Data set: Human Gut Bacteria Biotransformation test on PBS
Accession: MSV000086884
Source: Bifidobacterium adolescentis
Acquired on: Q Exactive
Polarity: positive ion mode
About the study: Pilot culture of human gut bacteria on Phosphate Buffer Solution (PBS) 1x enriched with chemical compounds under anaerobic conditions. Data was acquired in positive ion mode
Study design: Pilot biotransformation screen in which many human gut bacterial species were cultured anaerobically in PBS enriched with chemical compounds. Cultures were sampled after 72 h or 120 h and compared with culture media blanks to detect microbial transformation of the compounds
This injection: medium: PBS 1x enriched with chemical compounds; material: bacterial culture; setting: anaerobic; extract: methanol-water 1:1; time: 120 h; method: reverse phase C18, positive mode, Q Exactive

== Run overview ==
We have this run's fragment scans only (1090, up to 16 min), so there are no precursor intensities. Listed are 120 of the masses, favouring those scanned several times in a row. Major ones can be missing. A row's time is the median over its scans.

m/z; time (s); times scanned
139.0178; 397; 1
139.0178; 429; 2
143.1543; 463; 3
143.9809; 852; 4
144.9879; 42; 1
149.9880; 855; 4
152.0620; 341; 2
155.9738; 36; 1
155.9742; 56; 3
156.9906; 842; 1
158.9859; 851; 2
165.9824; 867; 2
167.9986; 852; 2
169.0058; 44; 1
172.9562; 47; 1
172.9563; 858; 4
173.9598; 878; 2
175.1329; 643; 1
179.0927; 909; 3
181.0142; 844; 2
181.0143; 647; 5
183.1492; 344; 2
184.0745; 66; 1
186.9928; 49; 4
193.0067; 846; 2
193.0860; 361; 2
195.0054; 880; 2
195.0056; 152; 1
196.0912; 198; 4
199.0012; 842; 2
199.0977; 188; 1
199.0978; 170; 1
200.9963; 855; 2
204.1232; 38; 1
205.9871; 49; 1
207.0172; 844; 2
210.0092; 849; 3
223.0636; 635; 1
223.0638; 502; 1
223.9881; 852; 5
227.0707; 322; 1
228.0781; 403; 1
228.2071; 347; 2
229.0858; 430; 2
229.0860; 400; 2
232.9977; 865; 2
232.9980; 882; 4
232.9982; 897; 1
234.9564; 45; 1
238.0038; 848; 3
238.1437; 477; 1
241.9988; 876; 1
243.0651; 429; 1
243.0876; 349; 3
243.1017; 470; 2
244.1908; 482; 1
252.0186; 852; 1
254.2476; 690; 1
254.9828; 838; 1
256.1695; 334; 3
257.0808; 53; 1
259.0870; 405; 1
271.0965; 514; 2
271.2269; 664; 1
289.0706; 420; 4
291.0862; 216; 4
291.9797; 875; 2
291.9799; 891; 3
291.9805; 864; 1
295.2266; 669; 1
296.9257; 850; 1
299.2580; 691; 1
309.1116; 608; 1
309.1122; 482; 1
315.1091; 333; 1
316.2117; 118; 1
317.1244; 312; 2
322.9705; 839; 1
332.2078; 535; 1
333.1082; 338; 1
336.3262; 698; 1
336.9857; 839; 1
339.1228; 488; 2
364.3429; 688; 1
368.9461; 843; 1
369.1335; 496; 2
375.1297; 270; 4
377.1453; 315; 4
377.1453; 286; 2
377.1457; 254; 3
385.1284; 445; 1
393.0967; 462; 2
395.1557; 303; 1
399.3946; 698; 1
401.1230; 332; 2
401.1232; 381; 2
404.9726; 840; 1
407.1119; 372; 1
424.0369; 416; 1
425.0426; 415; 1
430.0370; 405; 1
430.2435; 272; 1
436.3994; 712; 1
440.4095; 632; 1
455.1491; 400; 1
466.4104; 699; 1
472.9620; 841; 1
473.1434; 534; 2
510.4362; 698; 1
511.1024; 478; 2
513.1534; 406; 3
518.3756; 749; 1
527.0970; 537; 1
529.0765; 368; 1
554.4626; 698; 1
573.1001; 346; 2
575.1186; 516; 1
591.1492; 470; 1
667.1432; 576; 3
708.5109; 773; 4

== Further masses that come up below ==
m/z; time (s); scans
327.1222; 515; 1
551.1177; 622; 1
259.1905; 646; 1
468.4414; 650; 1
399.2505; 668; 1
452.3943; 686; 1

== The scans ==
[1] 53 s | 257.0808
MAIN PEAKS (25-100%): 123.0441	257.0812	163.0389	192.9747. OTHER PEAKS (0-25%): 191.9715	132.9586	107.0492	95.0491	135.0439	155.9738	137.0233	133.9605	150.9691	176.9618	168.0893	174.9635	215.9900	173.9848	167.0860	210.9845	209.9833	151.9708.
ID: [M+H]+ of C15H12O4: Dihydrodaidzein, O=C1c2ccc(O)cc2OCC1c1ccc(O)cc1, or an isomer much like it. Confidence 0.94. Likely class: Isoflavonoids.
Chance of each structure for C15H12O4 [M+H]+: 39% Dihydrodaidzein, O=C1c2ccc(O)cc2OCC1c1ccc(O)cc1; 5% 5-hydroxy-3-(4-hydroxyphenyl)-2,3-dihydrochromen-4-one, O=C1c2c(O)cccc2OCC1c1ccc(O)cc1; 56% none of these
Assigned peaks: 257.0812: C15H13O4+ (precursor); 163.0389: C9H7O3+ (C6H6O lost); 137.0233: C7H5O3+ (C8H8O lost); 135.0439: C8H7O2+ (C7H6O2 lost); 123.0441: C7H7O2+ (C8H6O2 lost); 107.0492: C7H7O+ (C8H6O3 lost); 95.0491: C6H7O+ (C9H6O3 lost)

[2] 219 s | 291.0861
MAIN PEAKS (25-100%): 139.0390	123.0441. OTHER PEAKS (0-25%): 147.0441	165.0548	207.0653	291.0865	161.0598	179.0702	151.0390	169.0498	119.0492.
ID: Putatively epicatechin (C15H14O6, [M+H]+): Oc1cc(O)c2c(c1)OC(c1ccc(O)c(O)c1)C(O)C2 Ambiguous: 3`,4,4`,5,7-Pentahydroxyflavan (Oc1cc(O)c2c(c1)OC(c1ccc(O)c(O)c1)CC2O) fits too. Class: Phenylpropanoids and polyketides > Flavonoids.
Assigned peaks: 291.0865: C15H15O6+ (precursor); 207.0653: C11H11O4+ (C4H4O2 lost); 179.0702: C10H11O3+ (C5H4O3 lost); 169.0498: C8H9O4+ (C7H6O2 lost); 165.0548: C9H9O3+ (C6H6O3 lost); 161.0598: C10H9O2+ (C5H6O4 lost); 151.0390: C8H7O3+ (C7H8O3 lost); 147.0441: C9H7O2+ (C6H8O4 lost); 139.0390: C7H7O3+ (C8H8O3 lost); 123.0441: C7H7O2+ (C8H8O4 lost); 119.0492: C8H7O+ (C7H8O5 lost)

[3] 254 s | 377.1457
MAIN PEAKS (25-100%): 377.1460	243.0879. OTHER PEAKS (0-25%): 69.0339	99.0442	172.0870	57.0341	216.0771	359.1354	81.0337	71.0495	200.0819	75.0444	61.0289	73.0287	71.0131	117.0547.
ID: Neutral formula C17H20N4O6 ([M+H]+); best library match Riboflavin, SMILES c1c(C)c(C)cc2nc3c(=O)[nH]c(=O)nc-3n(CC(O)C(O)C(O)CO)c12. Class: Organoheterocyclic compounds > Pteridines and derivatives.
Assigned peaks: 377.1460: C17H21N4O6+ (precursor); 359.1354: C17H19N4O5+ (H2O lost); 243.0879: C12H11N4O2+ (C5H10O4 lost); 216.0771: C11H10N3O2+ (C6H11NO4 lost); 200.0819: C11H10N3O+ (C6H11NO5 lost); 172.0870: C10H10N3+; 117.0547: C5H9O3+; 99.0442: C5H7O2+; 81.0337: C5H5O+; 75.0444: C3H7O2+; 73.0287: C3H5O2+; 71.0495: C4H7O+; 71.0131: C3H3O2+; 69.0339: C4H5O+; 61.0289: C2H5O2+; 57.0341: C3H5O+

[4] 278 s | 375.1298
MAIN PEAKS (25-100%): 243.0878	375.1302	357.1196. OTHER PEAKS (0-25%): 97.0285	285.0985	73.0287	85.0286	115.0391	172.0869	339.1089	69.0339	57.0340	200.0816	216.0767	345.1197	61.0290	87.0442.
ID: C17H19N4O6+; most likely C17H18N4O6 as [M+H]+. No structure assigned. Confidence 0.99. Likely class: Pteridines and derivatives.
Assigned peaks: 375.1302: C17H19N4O6+ (precursor); 357.1196: C17H17N4O5+ (H2O lost); 339.1089: C17H15N4O4+ (2 H2O lost); 285.0985: C14H13N4O3+ (C3H6O3 lost); 243.0878: C12H11N4O2+ (C5H8O4 lost); 172.0869: C10H10N3+; 115.0391: C5H7O3+; 97.0285: C5H5O2+; 85.0286: C4H5O2+; 73.0287: C3H5O2+; 69.0339: C4H5O+

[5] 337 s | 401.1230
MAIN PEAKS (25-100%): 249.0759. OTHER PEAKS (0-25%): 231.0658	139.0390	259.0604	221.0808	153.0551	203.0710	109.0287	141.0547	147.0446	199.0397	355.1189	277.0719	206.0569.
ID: C21H21O8+; most likely C21H20O8 as [M+H]+. No structure assigned. Confidence 0.97.
Assigned peaks: 259.0604: C14H11O5+ (C7H10O3 lost); 249.0759: C13H13O5+ (C8H8O3 lost); 231.0658: C13H11O4+ (C8H10O4 lost); 221.0808: C12H13O4+ (C9H8O4 lost); 153.0551: C8H9O3+; 139.0390: C7H7O3+

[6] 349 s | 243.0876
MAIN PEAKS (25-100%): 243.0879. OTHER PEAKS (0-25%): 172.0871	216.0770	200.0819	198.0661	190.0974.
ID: C12H10N4O2, seen as [M+H]+. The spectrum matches lumichrome, Cc1cc2nc3nc(O)nc(O)c3nc2cc1C (MSI level 2). Belongs to Organoheterocyclic compounds / Pteridines and derivatives.
Assigned peaks: 243.0879: C12H11N4O2+ (precursor); 216.0770: C11H10N3O2+ (HCN lost); 200.0819: C11H10N3O+ (HNCO lost); 198.0661: C11H8N3O+ (CH3NO lost); 172.0871: C10H10N3+ (C2HNO2 lost)

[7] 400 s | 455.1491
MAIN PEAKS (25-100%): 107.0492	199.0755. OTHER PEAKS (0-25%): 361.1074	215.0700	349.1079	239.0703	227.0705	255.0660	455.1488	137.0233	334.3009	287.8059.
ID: Level 2: epsilon-viniferin | C28H22O6 | [M+H]+ | Oc1ccc(C=Cc2cc(O)cc3c2C(c2cc(O)cc(O)c2)C(c2ccc(O)cc2)O3)cc1. Belongs to Phenylpropanoids and polyketides > 2-arylbenzofuran flavonoids.
Assigned peaks: 455.1488: C28H23O6+ (precursor); 361.1074: C22H17O5+ (C6H6O lost); 349.1079: C21H17O5+ (C7H6O lost); 255.0660: C15H11O4+; 239.0703: C15H11O3+; 227.0705: C14H11O3+; 215.0700: C13H11O3+; 199.0755: C13H11O2+; 137.0233: C7H5O3+; 107.0492: C7H7O+

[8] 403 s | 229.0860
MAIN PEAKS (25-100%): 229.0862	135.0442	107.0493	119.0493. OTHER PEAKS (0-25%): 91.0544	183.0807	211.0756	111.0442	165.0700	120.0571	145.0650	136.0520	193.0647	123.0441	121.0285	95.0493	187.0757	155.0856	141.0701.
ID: Likely O=C1C=C(C=Cc2ccc(O)cc2)C=C(O)C1 (C14H12O3, [M+H]+). Confidence 0.75. Likely class: Stilbenes.
Chance of each structure for C14H12O3 [M+H]+: 75% O=C1C=C(C=Cc2ccc(O)cc2)C=C(O)C1; 25% none of these
Assigned peaks: 229.0862: C14H13O3+ (precursor); 211.0756: C14H11O2+ (H2O lost); 183.0807: C13H11O+ (CH2O2 lost); 165.0700: C13H9+ (CH2O2 + H2O lost); 145.0650: C10H9O+ (C4H4O2 lost); 135.0442: C8H7O2+ (C6H6O lost); 119.0493: C8H7O+ (C6H6O2 lost); 111.0442: C6H7O2+ (C8H6O lost); 107.0493: C7H7O+ (C7H6O2 lost); 91.0544: C7H7+ benzyl/tropylium

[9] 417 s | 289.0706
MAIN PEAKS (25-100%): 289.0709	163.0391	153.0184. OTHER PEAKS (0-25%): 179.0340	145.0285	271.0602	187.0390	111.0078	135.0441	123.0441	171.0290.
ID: Putatively Eriodictyol (C15H12O6, [M+H]+): O=C1CC(c2ccc(O)c(O)c2)Oc2cc(O)cc(O)c21 The isomer O=C1c2cc(O)cc(O)c2OCC1c1ccc(O)c(O)c1 fits about as well. Class: Phenylpropanoids and polyketides / Flavonoids.
Assigned peaks: 289.0709: C15H13O6+ (precursor); 271.0602: C15H11O5+ (H2O lost); 187.0390: C11H7O3+ (C4H6O3 lost); 179.0340: C9H7O4+ (C6H6O2 lost); 171.0290: C7H7O5+ (C8H6O lost); 163.0391: C9H7O3+ (C6H6O3 lost); 153.0184: C7H5O4+ (C8H8O2 lost); 145.0285: C9H5O2+ (C6H8O4 lost); 135.0441: C8H7O2+ (C7H6O4 lost); 123.0441: C7H7O2+ (C8H6O4 lost); 111.0078: C5H3O3+ (C10H10O3 lost)

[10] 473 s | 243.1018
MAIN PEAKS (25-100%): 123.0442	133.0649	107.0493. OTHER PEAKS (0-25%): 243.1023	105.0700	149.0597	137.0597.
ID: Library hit: Equol; C15H14O3; [M+H]+; c12cc(O)ccc1CC(c1ccc(O)cc1)CO2. Class: Isoflavonoids.
Assigned peaks: 243.1023: C15H15O3+ (precursor); 149.0597: C9H9O2+ (C6H6O lost); 137.0597: C8H9O2+ (C7H6O lost); 133.0649: C9H9O+ (C6H6O2 lost); 123.0442: C7H7O2+ (C8H8O lost); 107.0493: C7H7O+ hydroxybenzyl; 105.0700: C8H9+ (C7H6O3 lost)

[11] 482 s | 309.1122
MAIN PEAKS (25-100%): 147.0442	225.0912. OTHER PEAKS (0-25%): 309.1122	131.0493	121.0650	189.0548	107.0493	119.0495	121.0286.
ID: C19H16O4, seen as [M+H]+. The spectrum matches Bisdemethoxycurcumin, O=C(C=Cc1ccc(O)cc1)CC(=O)C=Cc1ccc(O)cc1 (MSI level 2). Alternative with the same formula: 5-hydroxy-1,7-bis(4-hydroxyphenyl)hepta-1,4,6-trien-3-one (O=C(C=Cc1ccc(O)cc1)C=C(O)C=Cc1ccc(O)cc1). Belongs to Phenylpropanoids and polyketides > Diarylheptanoids.
Assigned peaks: 309.1122: C19H17O4+ (precursor); 225.0912: C15H13O2+ (C4H4O2 lost); 189.0548: C11H9O3+ (C8H8O lost); 147.0442: C9H7O2+ (C10H10O2 lost); 131.0493: C9H7O+ (C10H10O3 lost); 121.0650: C8H9O+ (C11H8O3 lost); 121.0286: C7H5O2+ (C12H12O2 lost); 119.0495: C8H7O+ (C11H10O3 lost); 107.0493: C7H7O+

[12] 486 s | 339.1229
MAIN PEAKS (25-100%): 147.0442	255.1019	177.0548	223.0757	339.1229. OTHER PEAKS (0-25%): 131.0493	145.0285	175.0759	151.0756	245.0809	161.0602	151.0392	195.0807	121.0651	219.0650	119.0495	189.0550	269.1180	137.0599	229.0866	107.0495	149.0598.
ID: Demethoxycurcumin, C20H18O5, [M+H]+, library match (level 2). SMILES c1(C=CC(=O)CC(=O)C=Cc2ccc(O)cc2)ccc(O)c(OC)c1. Belongs to Phenylpropanoids and polyketides / Diarylheptanoids.
Assigned peaks: 339.1229: C20H19O5+ (precursor); 269.1180: C17H17O3+ (C3H2O2 lost); 255.1019: C16H15O3+ (C4H4O2 lost); 229.0866: C14H13O3+ (C6H6O2 lost); 223.0757: C15H11O2+ (C5H8O3 lost); 219.0650: C12H11O4+ (C8H8O lost); 195.0807: C14H11O+ (C6H8O4 lost); 189.0550: C11H9O3+ (C9H10O2 lost); 177.0548: C10H9O3+ feruloyl acylium; 175.0759: C11H11O2+ (C9H8O3 lost); 161.0602: C10H9O2+ (C10H10O3 lost); 151.0756: C9H11O2+ (C11H8O3 lost); 151.0392: C8H7O3+ (C12H12O2 lost); 149.0598: C9H9O2+ (C11H10O3 lost); 147.0442: C9H7O2+ coumaroyl acylium; 145.0285: C9H5O2+ (C11H14O3 lost); 137.0599: C8H9O2+; 131.0493: C9H7O+; 121.0651: C8H9O+; 119.0495: C8H7O+; 107.0495: C7H7O+

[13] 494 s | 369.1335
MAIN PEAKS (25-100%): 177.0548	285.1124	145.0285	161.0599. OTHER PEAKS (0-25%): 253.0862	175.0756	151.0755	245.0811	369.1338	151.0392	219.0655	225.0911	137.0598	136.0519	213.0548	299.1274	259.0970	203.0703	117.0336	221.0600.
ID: Level 2: curcumin | C21H20O6 | [M+H]+ | COc1cc(C=CC(=O)CC(=O)C=Cc2ccc(O)c(OC)c2)ccc1O The spectrum does not separate it from COc1ccc(C=CC(=O)CC(=O)C=Cc2cccc(O)c2OC)cc1O. Class: Phenylpropanoids and polyketides > Diarylheptanoids.
Assigned peaks: 369.1338: C21H21O6+ (precursor); 299.1274: C18H19O4+ (C3H2O2 lost); 285.1124: C17H17O4+ (C4H4O2 lost); 259.0970: C15H15O4+ (C6H6O2 lost); 253.0862: C16H13O3+ (C5H8O3 lost); 245.0811: C14H13O4+ (C7H8O2 lost); 225.0911: C15H13O2+ (C6H8O4 lost); 221.0600: C15H9O2+ (C6H12O4 lost); 219.0655: C12H11O4+ (C9H10O2 lost); 213.0548: C13H9O3+ (C8H12O3 lost); 203.0703: C12H11O3+ (C9H10O3 lost); 177.0548: C10H9O3+ (C11H12O3 lost); 175.0756: C11H11O2+ (C10H10O4 lost); 161.0599: C10H9O2+; 151.0755: C9H11O2+; 151.0392: C8H7O3+; 145.0285: C9H5O2+; 137.0598: C8H9O2+; 117.0336: C8H5O+

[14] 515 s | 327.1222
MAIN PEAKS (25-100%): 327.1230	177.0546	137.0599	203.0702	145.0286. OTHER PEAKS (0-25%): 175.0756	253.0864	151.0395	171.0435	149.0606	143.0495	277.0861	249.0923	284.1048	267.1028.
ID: [M+H]+ of C19H18O5; best candidate, uncertain: 1,5-Bis(4-hydroxy-3-methoxyphenyl)-1,4-pentadien-3-one, COc1cc(C=CC(=O)C=Cc2ccc(O)c(OC)c2)ccc1O. Confidence 0.62. Likely class: Cinnamic acids and derivatives.
Chance of each structure for C19H18O5 [M+H]+: 62% 1,5-Bis(4-hydroxy-3-methoxyphenyl)-1,4-pentadien-3-one, COc1cc(C=CC(=O)C=Cc2ccc(O)c(OC)c2)ccc1O; 9% 1,5-bis(2-hydroxy-5-methoxyphenyl)penta-1,4-dien-3-one, COc1ccc(O)c(C=CC(=O)C=Cc2cc(OC)ccc2O)c1; 29% none of these
Assigned peaks: 327.1230: C19H19O5+ (precursor); 277.0861: C18H13O3+; 253.0864: C16H13O3+ (C3H6O2 lost); 203.0702: C12H11O3+ (C7H8O2 lost); 177.0546: C10H9O3+ (C9H10O2 lost); 175.0756: C11H11O2+ (C8H8O3 lost); 171.0435: C11H7O2+ (C8H12O3 lost); 151.0395: C8H7O3+ (C11H12O2 lost); 149.0606: C9H9O2+ (C10H10O3 lost); 145.0286: C9H5O2+ (C10H14O3 lost); 143.0495: C10H7O+ (C9H12O4 lost); 137.0599: C8H9O2+ (C11H10O3 lost)

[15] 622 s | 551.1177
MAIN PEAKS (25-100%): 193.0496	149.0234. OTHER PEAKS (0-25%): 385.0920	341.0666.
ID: Likely O=C(O)c1ccc(C(=O)OCCOC(=O)c2ccc(C(=O)OCCOC(=O)c3ccc(C(=O)O)cc3)cc2)cc1 (C28H22O12, [M+H]+). Confidence 0.74. Likely class: Carboxylic acids and derivatives.
Chance of each structure for C28H22O12 [M+H]+: 74% O=C(O)c1ccc(C(=O)OCCOC(=O)c2ccc(C(=O)OCCOC(=O)c3ccc(C(=O)O)cc3)cc2)cc1; 26% none of these
Assigned peaks: 385.0920: C20H17O8+ (C8H6O4 lost); 193.0496: C10H9O4+; 149.0234: C8H5O3+

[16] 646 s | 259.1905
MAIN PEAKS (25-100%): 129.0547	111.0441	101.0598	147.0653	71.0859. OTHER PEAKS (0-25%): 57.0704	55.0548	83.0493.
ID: Likely Mono(2-ethylhexyl) adipate, CCCCC(CC)COC(=O)CCCCC(=O)O or a close isomer (C14H26O4, [M+H]+). Confidence 0.83. Likely class: Fatty Acyls.
Chance of each structure for C14H26O4 [M+H]+: 40% Mono(2-ethylhexyl) adipate, CCCCC(CC)COC(=O)CCCCC(=O)O; 4% Diisobutyl adipate, CC(C)COC(=O)CCCCC(=O)OCC(C)C; 56% none of these
Assigned peaks: 147.0653: C6H11O4+ (C8H16 lost); 129.0547: C6H9O3+ (C8H18O lost); 111.0441: C6H7O2+; 101.0598: C5H9O2+ (C9H18O2 lost); 83.0493: C5H7O+ (C9H20O3 lost); 71.0859: C5H11+ (C9H16O4 lost); 57.0704: C4H9+; 55.0548: C4H7+

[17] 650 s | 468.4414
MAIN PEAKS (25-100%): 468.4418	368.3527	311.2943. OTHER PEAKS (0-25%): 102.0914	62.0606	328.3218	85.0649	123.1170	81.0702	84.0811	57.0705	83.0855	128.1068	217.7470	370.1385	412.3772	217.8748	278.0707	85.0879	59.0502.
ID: Likely CCCCCCCCCCCCCCCCCC(=O)OCCN1C(C)(C)CC(O)CC1(C)C or a close isomer (C29H57NO3, [M+H]+). Confidence 0.72. Likely class: Fatty Acyls.
Assigned peaks: 468.4418: C29H58NO3+ (precursor); 368.3527: C23H46NO2+ (C6H12O lost); 328.3218: C20H42NO2+ (C9H16O lost); 311.2943: C20H39O2+ (C9H19NO lost); 123.1170: C9H15+; 102.0914: C5H12NO+; 85.0649: C5H9O+; 84.0811: C5H10N+; 81.0702: C6H9+; 62.0606: C2H8NO+

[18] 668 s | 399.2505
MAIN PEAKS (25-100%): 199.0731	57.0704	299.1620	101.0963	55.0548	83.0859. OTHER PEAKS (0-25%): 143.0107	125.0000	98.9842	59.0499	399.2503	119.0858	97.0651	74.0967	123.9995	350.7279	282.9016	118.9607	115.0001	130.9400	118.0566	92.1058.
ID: [M+H]+ of C18H39O7P: Tri(butoxyethyl)phosphate, CCCCOCCOP(=O)(OCCOCCCC)OCCOCCCC. Confidence 0.96. Likely class: Organic phosphoric acids and derivatives.
Chance of each structure for C18H39O7P [M+H]+: 96% Tri(butoxyethyl)phosphate, CCCCOCCOP(=O)(OCCOCCCC)OCCOCCCC; 4% none of these
Assigned peaks: 399.2503: C18H40O7P+ (precursor); 299.1620: C12H28O6P+ (C6H12O lost); 199.0731: C6H16O5P+; 143.0107: C2H8O5P+; 125.0000: C2H6O4P+; 119.0858: C9H11+; 101.0963: C6H13O+; 98.9842: H4O4P+; 97.0651: C6H9O+; 83.0859: C6H11+; 59.0499: C3H7O+; 57.0704: C4H9+; 55.0548: C4H7+

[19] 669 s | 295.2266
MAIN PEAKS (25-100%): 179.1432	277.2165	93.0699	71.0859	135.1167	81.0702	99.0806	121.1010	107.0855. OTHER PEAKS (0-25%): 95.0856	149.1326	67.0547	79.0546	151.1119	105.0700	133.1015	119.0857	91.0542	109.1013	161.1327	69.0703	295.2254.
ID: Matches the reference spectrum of FA 18:3;O: C18H30O3, ion [M+H]+. Belongs to fatty acid.
Assigned peaks: 295.2254: C18H31O3+ (precursor); 277.2165: C18H29O2+ (H2O lost); 179.1432: C12H19O+ (C6H12O2 lost); 161.1327: C12H17+ (C6H14O3 lost); 151.1119: C10H15O+ (C8H16O2 lost); 149.1326: C11H17+ (C7H14O3 lost); 135.1167: C10H15+ (C8H16O3 lost); 133.1015: C10H13+ (C8H18O3 lost); 121.1010: C9H13+ (C9H18O3 lost); 119.0857: C9H11+ (C9H20O3 lost); 109.1013: C8H13+ (C10H18O3 lost); 107.0855: C8H11+ (C10H20O3 lost); 105.0700: C8H9+ (C10H22O3 lost); 99.0806: C6H11O+ (C12H20O2 lost); 95.0856: C7H11+; 93.0699: C7H9+; 91.0542: C7H7+; 81.0702: C6H9+; 79.0546: C6H7+; 71.0859: C5H11+; 69.0703: C5H9+; 67.0547: C5H7+

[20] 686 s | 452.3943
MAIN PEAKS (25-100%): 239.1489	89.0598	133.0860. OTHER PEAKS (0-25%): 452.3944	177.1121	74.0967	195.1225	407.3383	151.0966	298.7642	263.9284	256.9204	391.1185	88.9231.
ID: Likely CCCCCCCCCCCCCCOCCOCCOCCOCCOCCO or a close isomer (C24H50O6, [M+NH4]+). Confidence 0.74. Likely class: Organooxygen compounds.
Assigned peaks: 452.3944: C24H54NO6+ (precursor); 239.1489: C10H23O6+; 195.1225: C8H19O5+

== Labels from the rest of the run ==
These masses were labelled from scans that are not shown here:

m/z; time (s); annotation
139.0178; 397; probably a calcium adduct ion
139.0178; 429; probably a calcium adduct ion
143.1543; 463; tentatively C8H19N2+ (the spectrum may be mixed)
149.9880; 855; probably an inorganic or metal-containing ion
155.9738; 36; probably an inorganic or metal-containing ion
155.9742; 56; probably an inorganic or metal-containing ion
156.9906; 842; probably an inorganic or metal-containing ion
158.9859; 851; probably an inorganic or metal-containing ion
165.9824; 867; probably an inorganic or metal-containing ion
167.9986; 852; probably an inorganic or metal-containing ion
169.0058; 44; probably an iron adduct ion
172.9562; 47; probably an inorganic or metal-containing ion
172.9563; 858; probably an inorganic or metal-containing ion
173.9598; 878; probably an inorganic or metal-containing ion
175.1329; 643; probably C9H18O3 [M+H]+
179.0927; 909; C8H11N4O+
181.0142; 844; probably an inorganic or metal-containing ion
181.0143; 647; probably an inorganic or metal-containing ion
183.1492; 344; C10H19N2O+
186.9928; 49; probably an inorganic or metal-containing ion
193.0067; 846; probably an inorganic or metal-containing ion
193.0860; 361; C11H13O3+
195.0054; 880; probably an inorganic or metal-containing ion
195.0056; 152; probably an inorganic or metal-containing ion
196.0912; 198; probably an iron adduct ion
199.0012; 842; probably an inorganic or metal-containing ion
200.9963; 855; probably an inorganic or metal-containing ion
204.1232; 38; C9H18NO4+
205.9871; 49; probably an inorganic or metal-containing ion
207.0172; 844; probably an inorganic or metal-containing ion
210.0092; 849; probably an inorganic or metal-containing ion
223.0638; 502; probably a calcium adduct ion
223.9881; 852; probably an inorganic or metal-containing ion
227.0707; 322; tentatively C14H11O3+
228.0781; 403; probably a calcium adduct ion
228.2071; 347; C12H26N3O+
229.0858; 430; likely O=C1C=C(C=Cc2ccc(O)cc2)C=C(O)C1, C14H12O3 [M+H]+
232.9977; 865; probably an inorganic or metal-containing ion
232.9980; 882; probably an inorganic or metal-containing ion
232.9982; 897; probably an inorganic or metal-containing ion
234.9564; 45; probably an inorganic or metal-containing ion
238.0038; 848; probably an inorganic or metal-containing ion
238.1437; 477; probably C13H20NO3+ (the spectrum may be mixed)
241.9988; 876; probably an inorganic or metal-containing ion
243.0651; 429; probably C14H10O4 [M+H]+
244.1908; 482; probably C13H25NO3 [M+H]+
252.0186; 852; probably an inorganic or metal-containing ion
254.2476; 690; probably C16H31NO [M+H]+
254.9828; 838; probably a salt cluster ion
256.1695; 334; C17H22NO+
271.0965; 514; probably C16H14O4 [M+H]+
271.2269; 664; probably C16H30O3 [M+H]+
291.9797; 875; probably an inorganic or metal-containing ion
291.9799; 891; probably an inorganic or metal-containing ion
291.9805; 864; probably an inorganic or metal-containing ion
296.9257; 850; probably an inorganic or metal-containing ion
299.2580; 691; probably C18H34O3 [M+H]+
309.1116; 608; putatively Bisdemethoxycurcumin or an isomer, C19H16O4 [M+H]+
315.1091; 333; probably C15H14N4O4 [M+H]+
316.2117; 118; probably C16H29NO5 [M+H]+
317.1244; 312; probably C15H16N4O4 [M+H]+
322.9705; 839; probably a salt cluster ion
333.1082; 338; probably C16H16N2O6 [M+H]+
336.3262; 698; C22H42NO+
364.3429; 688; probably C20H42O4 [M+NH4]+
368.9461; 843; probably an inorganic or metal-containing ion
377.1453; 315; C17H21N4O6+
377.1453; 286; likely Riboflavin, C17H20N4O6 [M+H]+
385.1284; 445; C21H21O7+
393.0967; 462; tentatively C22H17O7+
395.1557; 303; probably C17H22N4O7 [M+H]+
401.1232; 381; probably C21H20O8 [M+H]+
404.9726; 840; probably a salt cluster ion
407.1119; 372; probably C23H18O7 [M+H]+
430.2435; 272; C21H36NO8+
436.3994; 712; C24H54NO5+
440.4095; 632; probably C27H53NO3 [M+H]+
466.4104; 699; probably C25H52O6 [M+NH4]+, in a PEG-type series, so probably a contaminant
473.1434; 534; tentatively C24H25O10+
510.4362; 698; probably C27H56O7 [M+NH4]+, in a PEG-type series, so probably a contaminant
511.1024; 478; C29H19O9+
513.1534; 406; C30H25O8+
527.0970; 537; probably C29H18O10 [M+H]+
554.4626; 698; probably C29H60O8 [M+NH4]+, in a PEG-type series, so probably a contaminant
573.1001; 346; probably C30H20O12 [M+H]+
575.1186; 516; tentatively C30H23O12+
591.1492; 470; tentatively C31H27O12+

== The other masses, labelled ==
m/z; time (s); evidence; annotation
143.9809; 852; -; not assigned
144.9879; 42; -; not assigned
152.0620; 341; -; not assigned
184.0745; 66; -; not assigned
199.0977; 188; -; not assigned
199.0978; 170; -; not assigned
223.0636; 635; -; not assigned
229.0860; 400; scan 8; likely O=C1C=C(C=Cc2ccc(O)cc2)C=C(O)C1, C14H12O3 [M+H]+
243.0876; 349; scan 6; putatively lumichrome, C12H10N4O2 [M+H]+
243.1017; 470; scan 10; putatively Equol, C15H14O3 [M+H]+
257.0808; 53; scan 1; Dihydrodaidzein or an isomer, C15H12O4 [M+H]+
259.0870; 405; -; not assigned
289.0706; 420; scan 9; putatively Eriodictyol or an isomer, C15H12O6 [M+H]+
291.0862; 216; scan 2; putatively epicatechin or an isomer, C15H14O6 [M+H]+
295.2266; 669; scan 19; putatively FA 18:3;O, C18H30O3 [M+H]+
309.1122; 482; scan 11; putatively Bisdemethoxycurcumin or an isomer, C19H16O4 [M+H]+
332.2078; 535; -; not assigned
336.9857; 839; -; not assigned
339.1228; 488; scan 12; putatively Demethoxycurcumin, C20H18O5 [M+H]+
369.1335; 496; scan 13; putatively curcumin or an isomer, C21H20O6 [M+H]+
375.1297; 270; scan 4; probably C17H18N4O6 [M+H]+
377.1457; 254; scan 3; putatively Riboflavin, C17H20N4O6 [M+H]+
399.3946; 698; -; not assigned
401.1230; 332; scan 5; probably C21H20O8 [M+H]+
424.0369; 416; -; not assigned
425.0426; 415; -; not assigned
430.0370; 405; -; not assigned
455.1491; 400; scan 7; putatively epsilon-viniferin, C28H22O6 [M+H]+
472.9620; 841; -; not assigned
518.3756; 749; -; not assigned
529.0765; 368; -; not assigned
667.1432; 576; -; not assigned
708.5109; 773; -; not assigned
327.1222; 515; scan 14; tentatively 1,5-Bis(4-hydroxy-3-methoxyphenyl)-1,4-pentadien-3-one, C19H18O5 [M+H]+
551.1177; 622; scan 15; likely O=C(O)c1ccc(C(=O)OCCOC(=O)c2ccc(C(=O)OCCOC(=O)c3ccc(C(=O)O)cc3)cc2)cc1, C28H22O12 [M+H]+, usually a lab contaminant
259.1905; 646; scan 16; likely Mono(2-ethylhexyl) adipate or an isomer, C14H26O4 [M+H]+, usually a lab contaminant
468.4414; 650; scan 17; likely CCCCCCCCCCCCCCCCCC(=O)OCCN1C(C)(C)CC(O)CC1(C)C or an isomer, C29H57NO3 [M+H]+, usually a lab contaminant
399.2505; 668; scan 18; Tri(butoxyethyl)phosphate, C18H39O7P [M+H]+, usually a lab contaminant
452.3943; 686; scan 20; likely CCCCCCCCCCCCCCOCCOCCOCCOCCOCCO or an isomer, C24H50O6 [M+NH4]+, usually a lab contaminant

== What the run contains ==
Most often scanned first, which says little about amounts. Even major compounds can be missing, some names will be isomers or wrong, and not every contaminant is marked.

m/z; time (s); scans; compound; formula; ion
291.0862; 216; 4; putatively epicatechin or an isomer; C15H14O6; [M+H]+
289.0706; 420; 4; putatively Eriodictyol or an isomer; C15H12O6; [M+H]+
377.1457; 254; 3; putatively Riboflavin; C17H20N4O6; [M+H]+
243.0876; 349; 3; putatively lumichrome; C12H10N4O2; [M+H]+
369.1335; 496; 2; putatively curcumin or an isomer; C21H20O6; [M+H]+
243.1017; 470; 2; putatively Equol; C15H14O3; [M+H]+
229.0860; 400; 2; likely O=C1C=C(C=Cc2ccc(O)cc2)C=C(O)C1; C14H12O3; [M+H]+
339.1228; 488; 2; putatively Demethoxycurcumin; C20H18O5; [M+H]+
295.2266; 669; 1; putatively FA 18:3;O; C18H30O3; [M+H]+
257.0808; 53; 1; Dihydrodaidzein or an isomer; C15H12O4; [M+H]+
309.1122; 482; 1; putatively Bisdemethoxycurcumin or an isomer; C19H16O4; [M+H]+
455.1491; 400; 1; putatively epsilon-viniferin; C28H22O6; [M+H]+
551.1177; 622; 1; likely O=C(O)c1ccc(C(=O)OCCOC(=O)c2ccc(C(=O)OCCOC(=O)c3ccc(C(=O)O)cc3)cc2)cc1, usually a lab contaminant; C28H22O12; [M+H]+
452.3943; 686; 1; likely CCCCCCCCCCCCCCOCCOCCOCCOCCOCCO or an isomer, usually a lab contaminant; C24H50O6; [M+NH4]+
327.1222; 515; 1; tentatively 1,5-Bis(4-hydroxy-3-methoxyphenyl)-1,4-pentadien-3-one; C19H18O5; [M+H]+
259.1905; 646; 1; likely Mono(2-ethylhexyl) adipate or an isomer, usually a lab contaminant; C14H26O4; [M+H]+
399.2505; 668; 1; Tri(butoxyethyl)phosphate, usually a lab contaminant; C18H39O7P; [M+H]+
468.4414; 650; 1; likely CCCCCCCCCCCCCCCCCC(=O)OCCN1C(C)(C)CC(O)CC1(C)C or an isomer, usually a lab contaminant; C29H57NO3; [M+H]+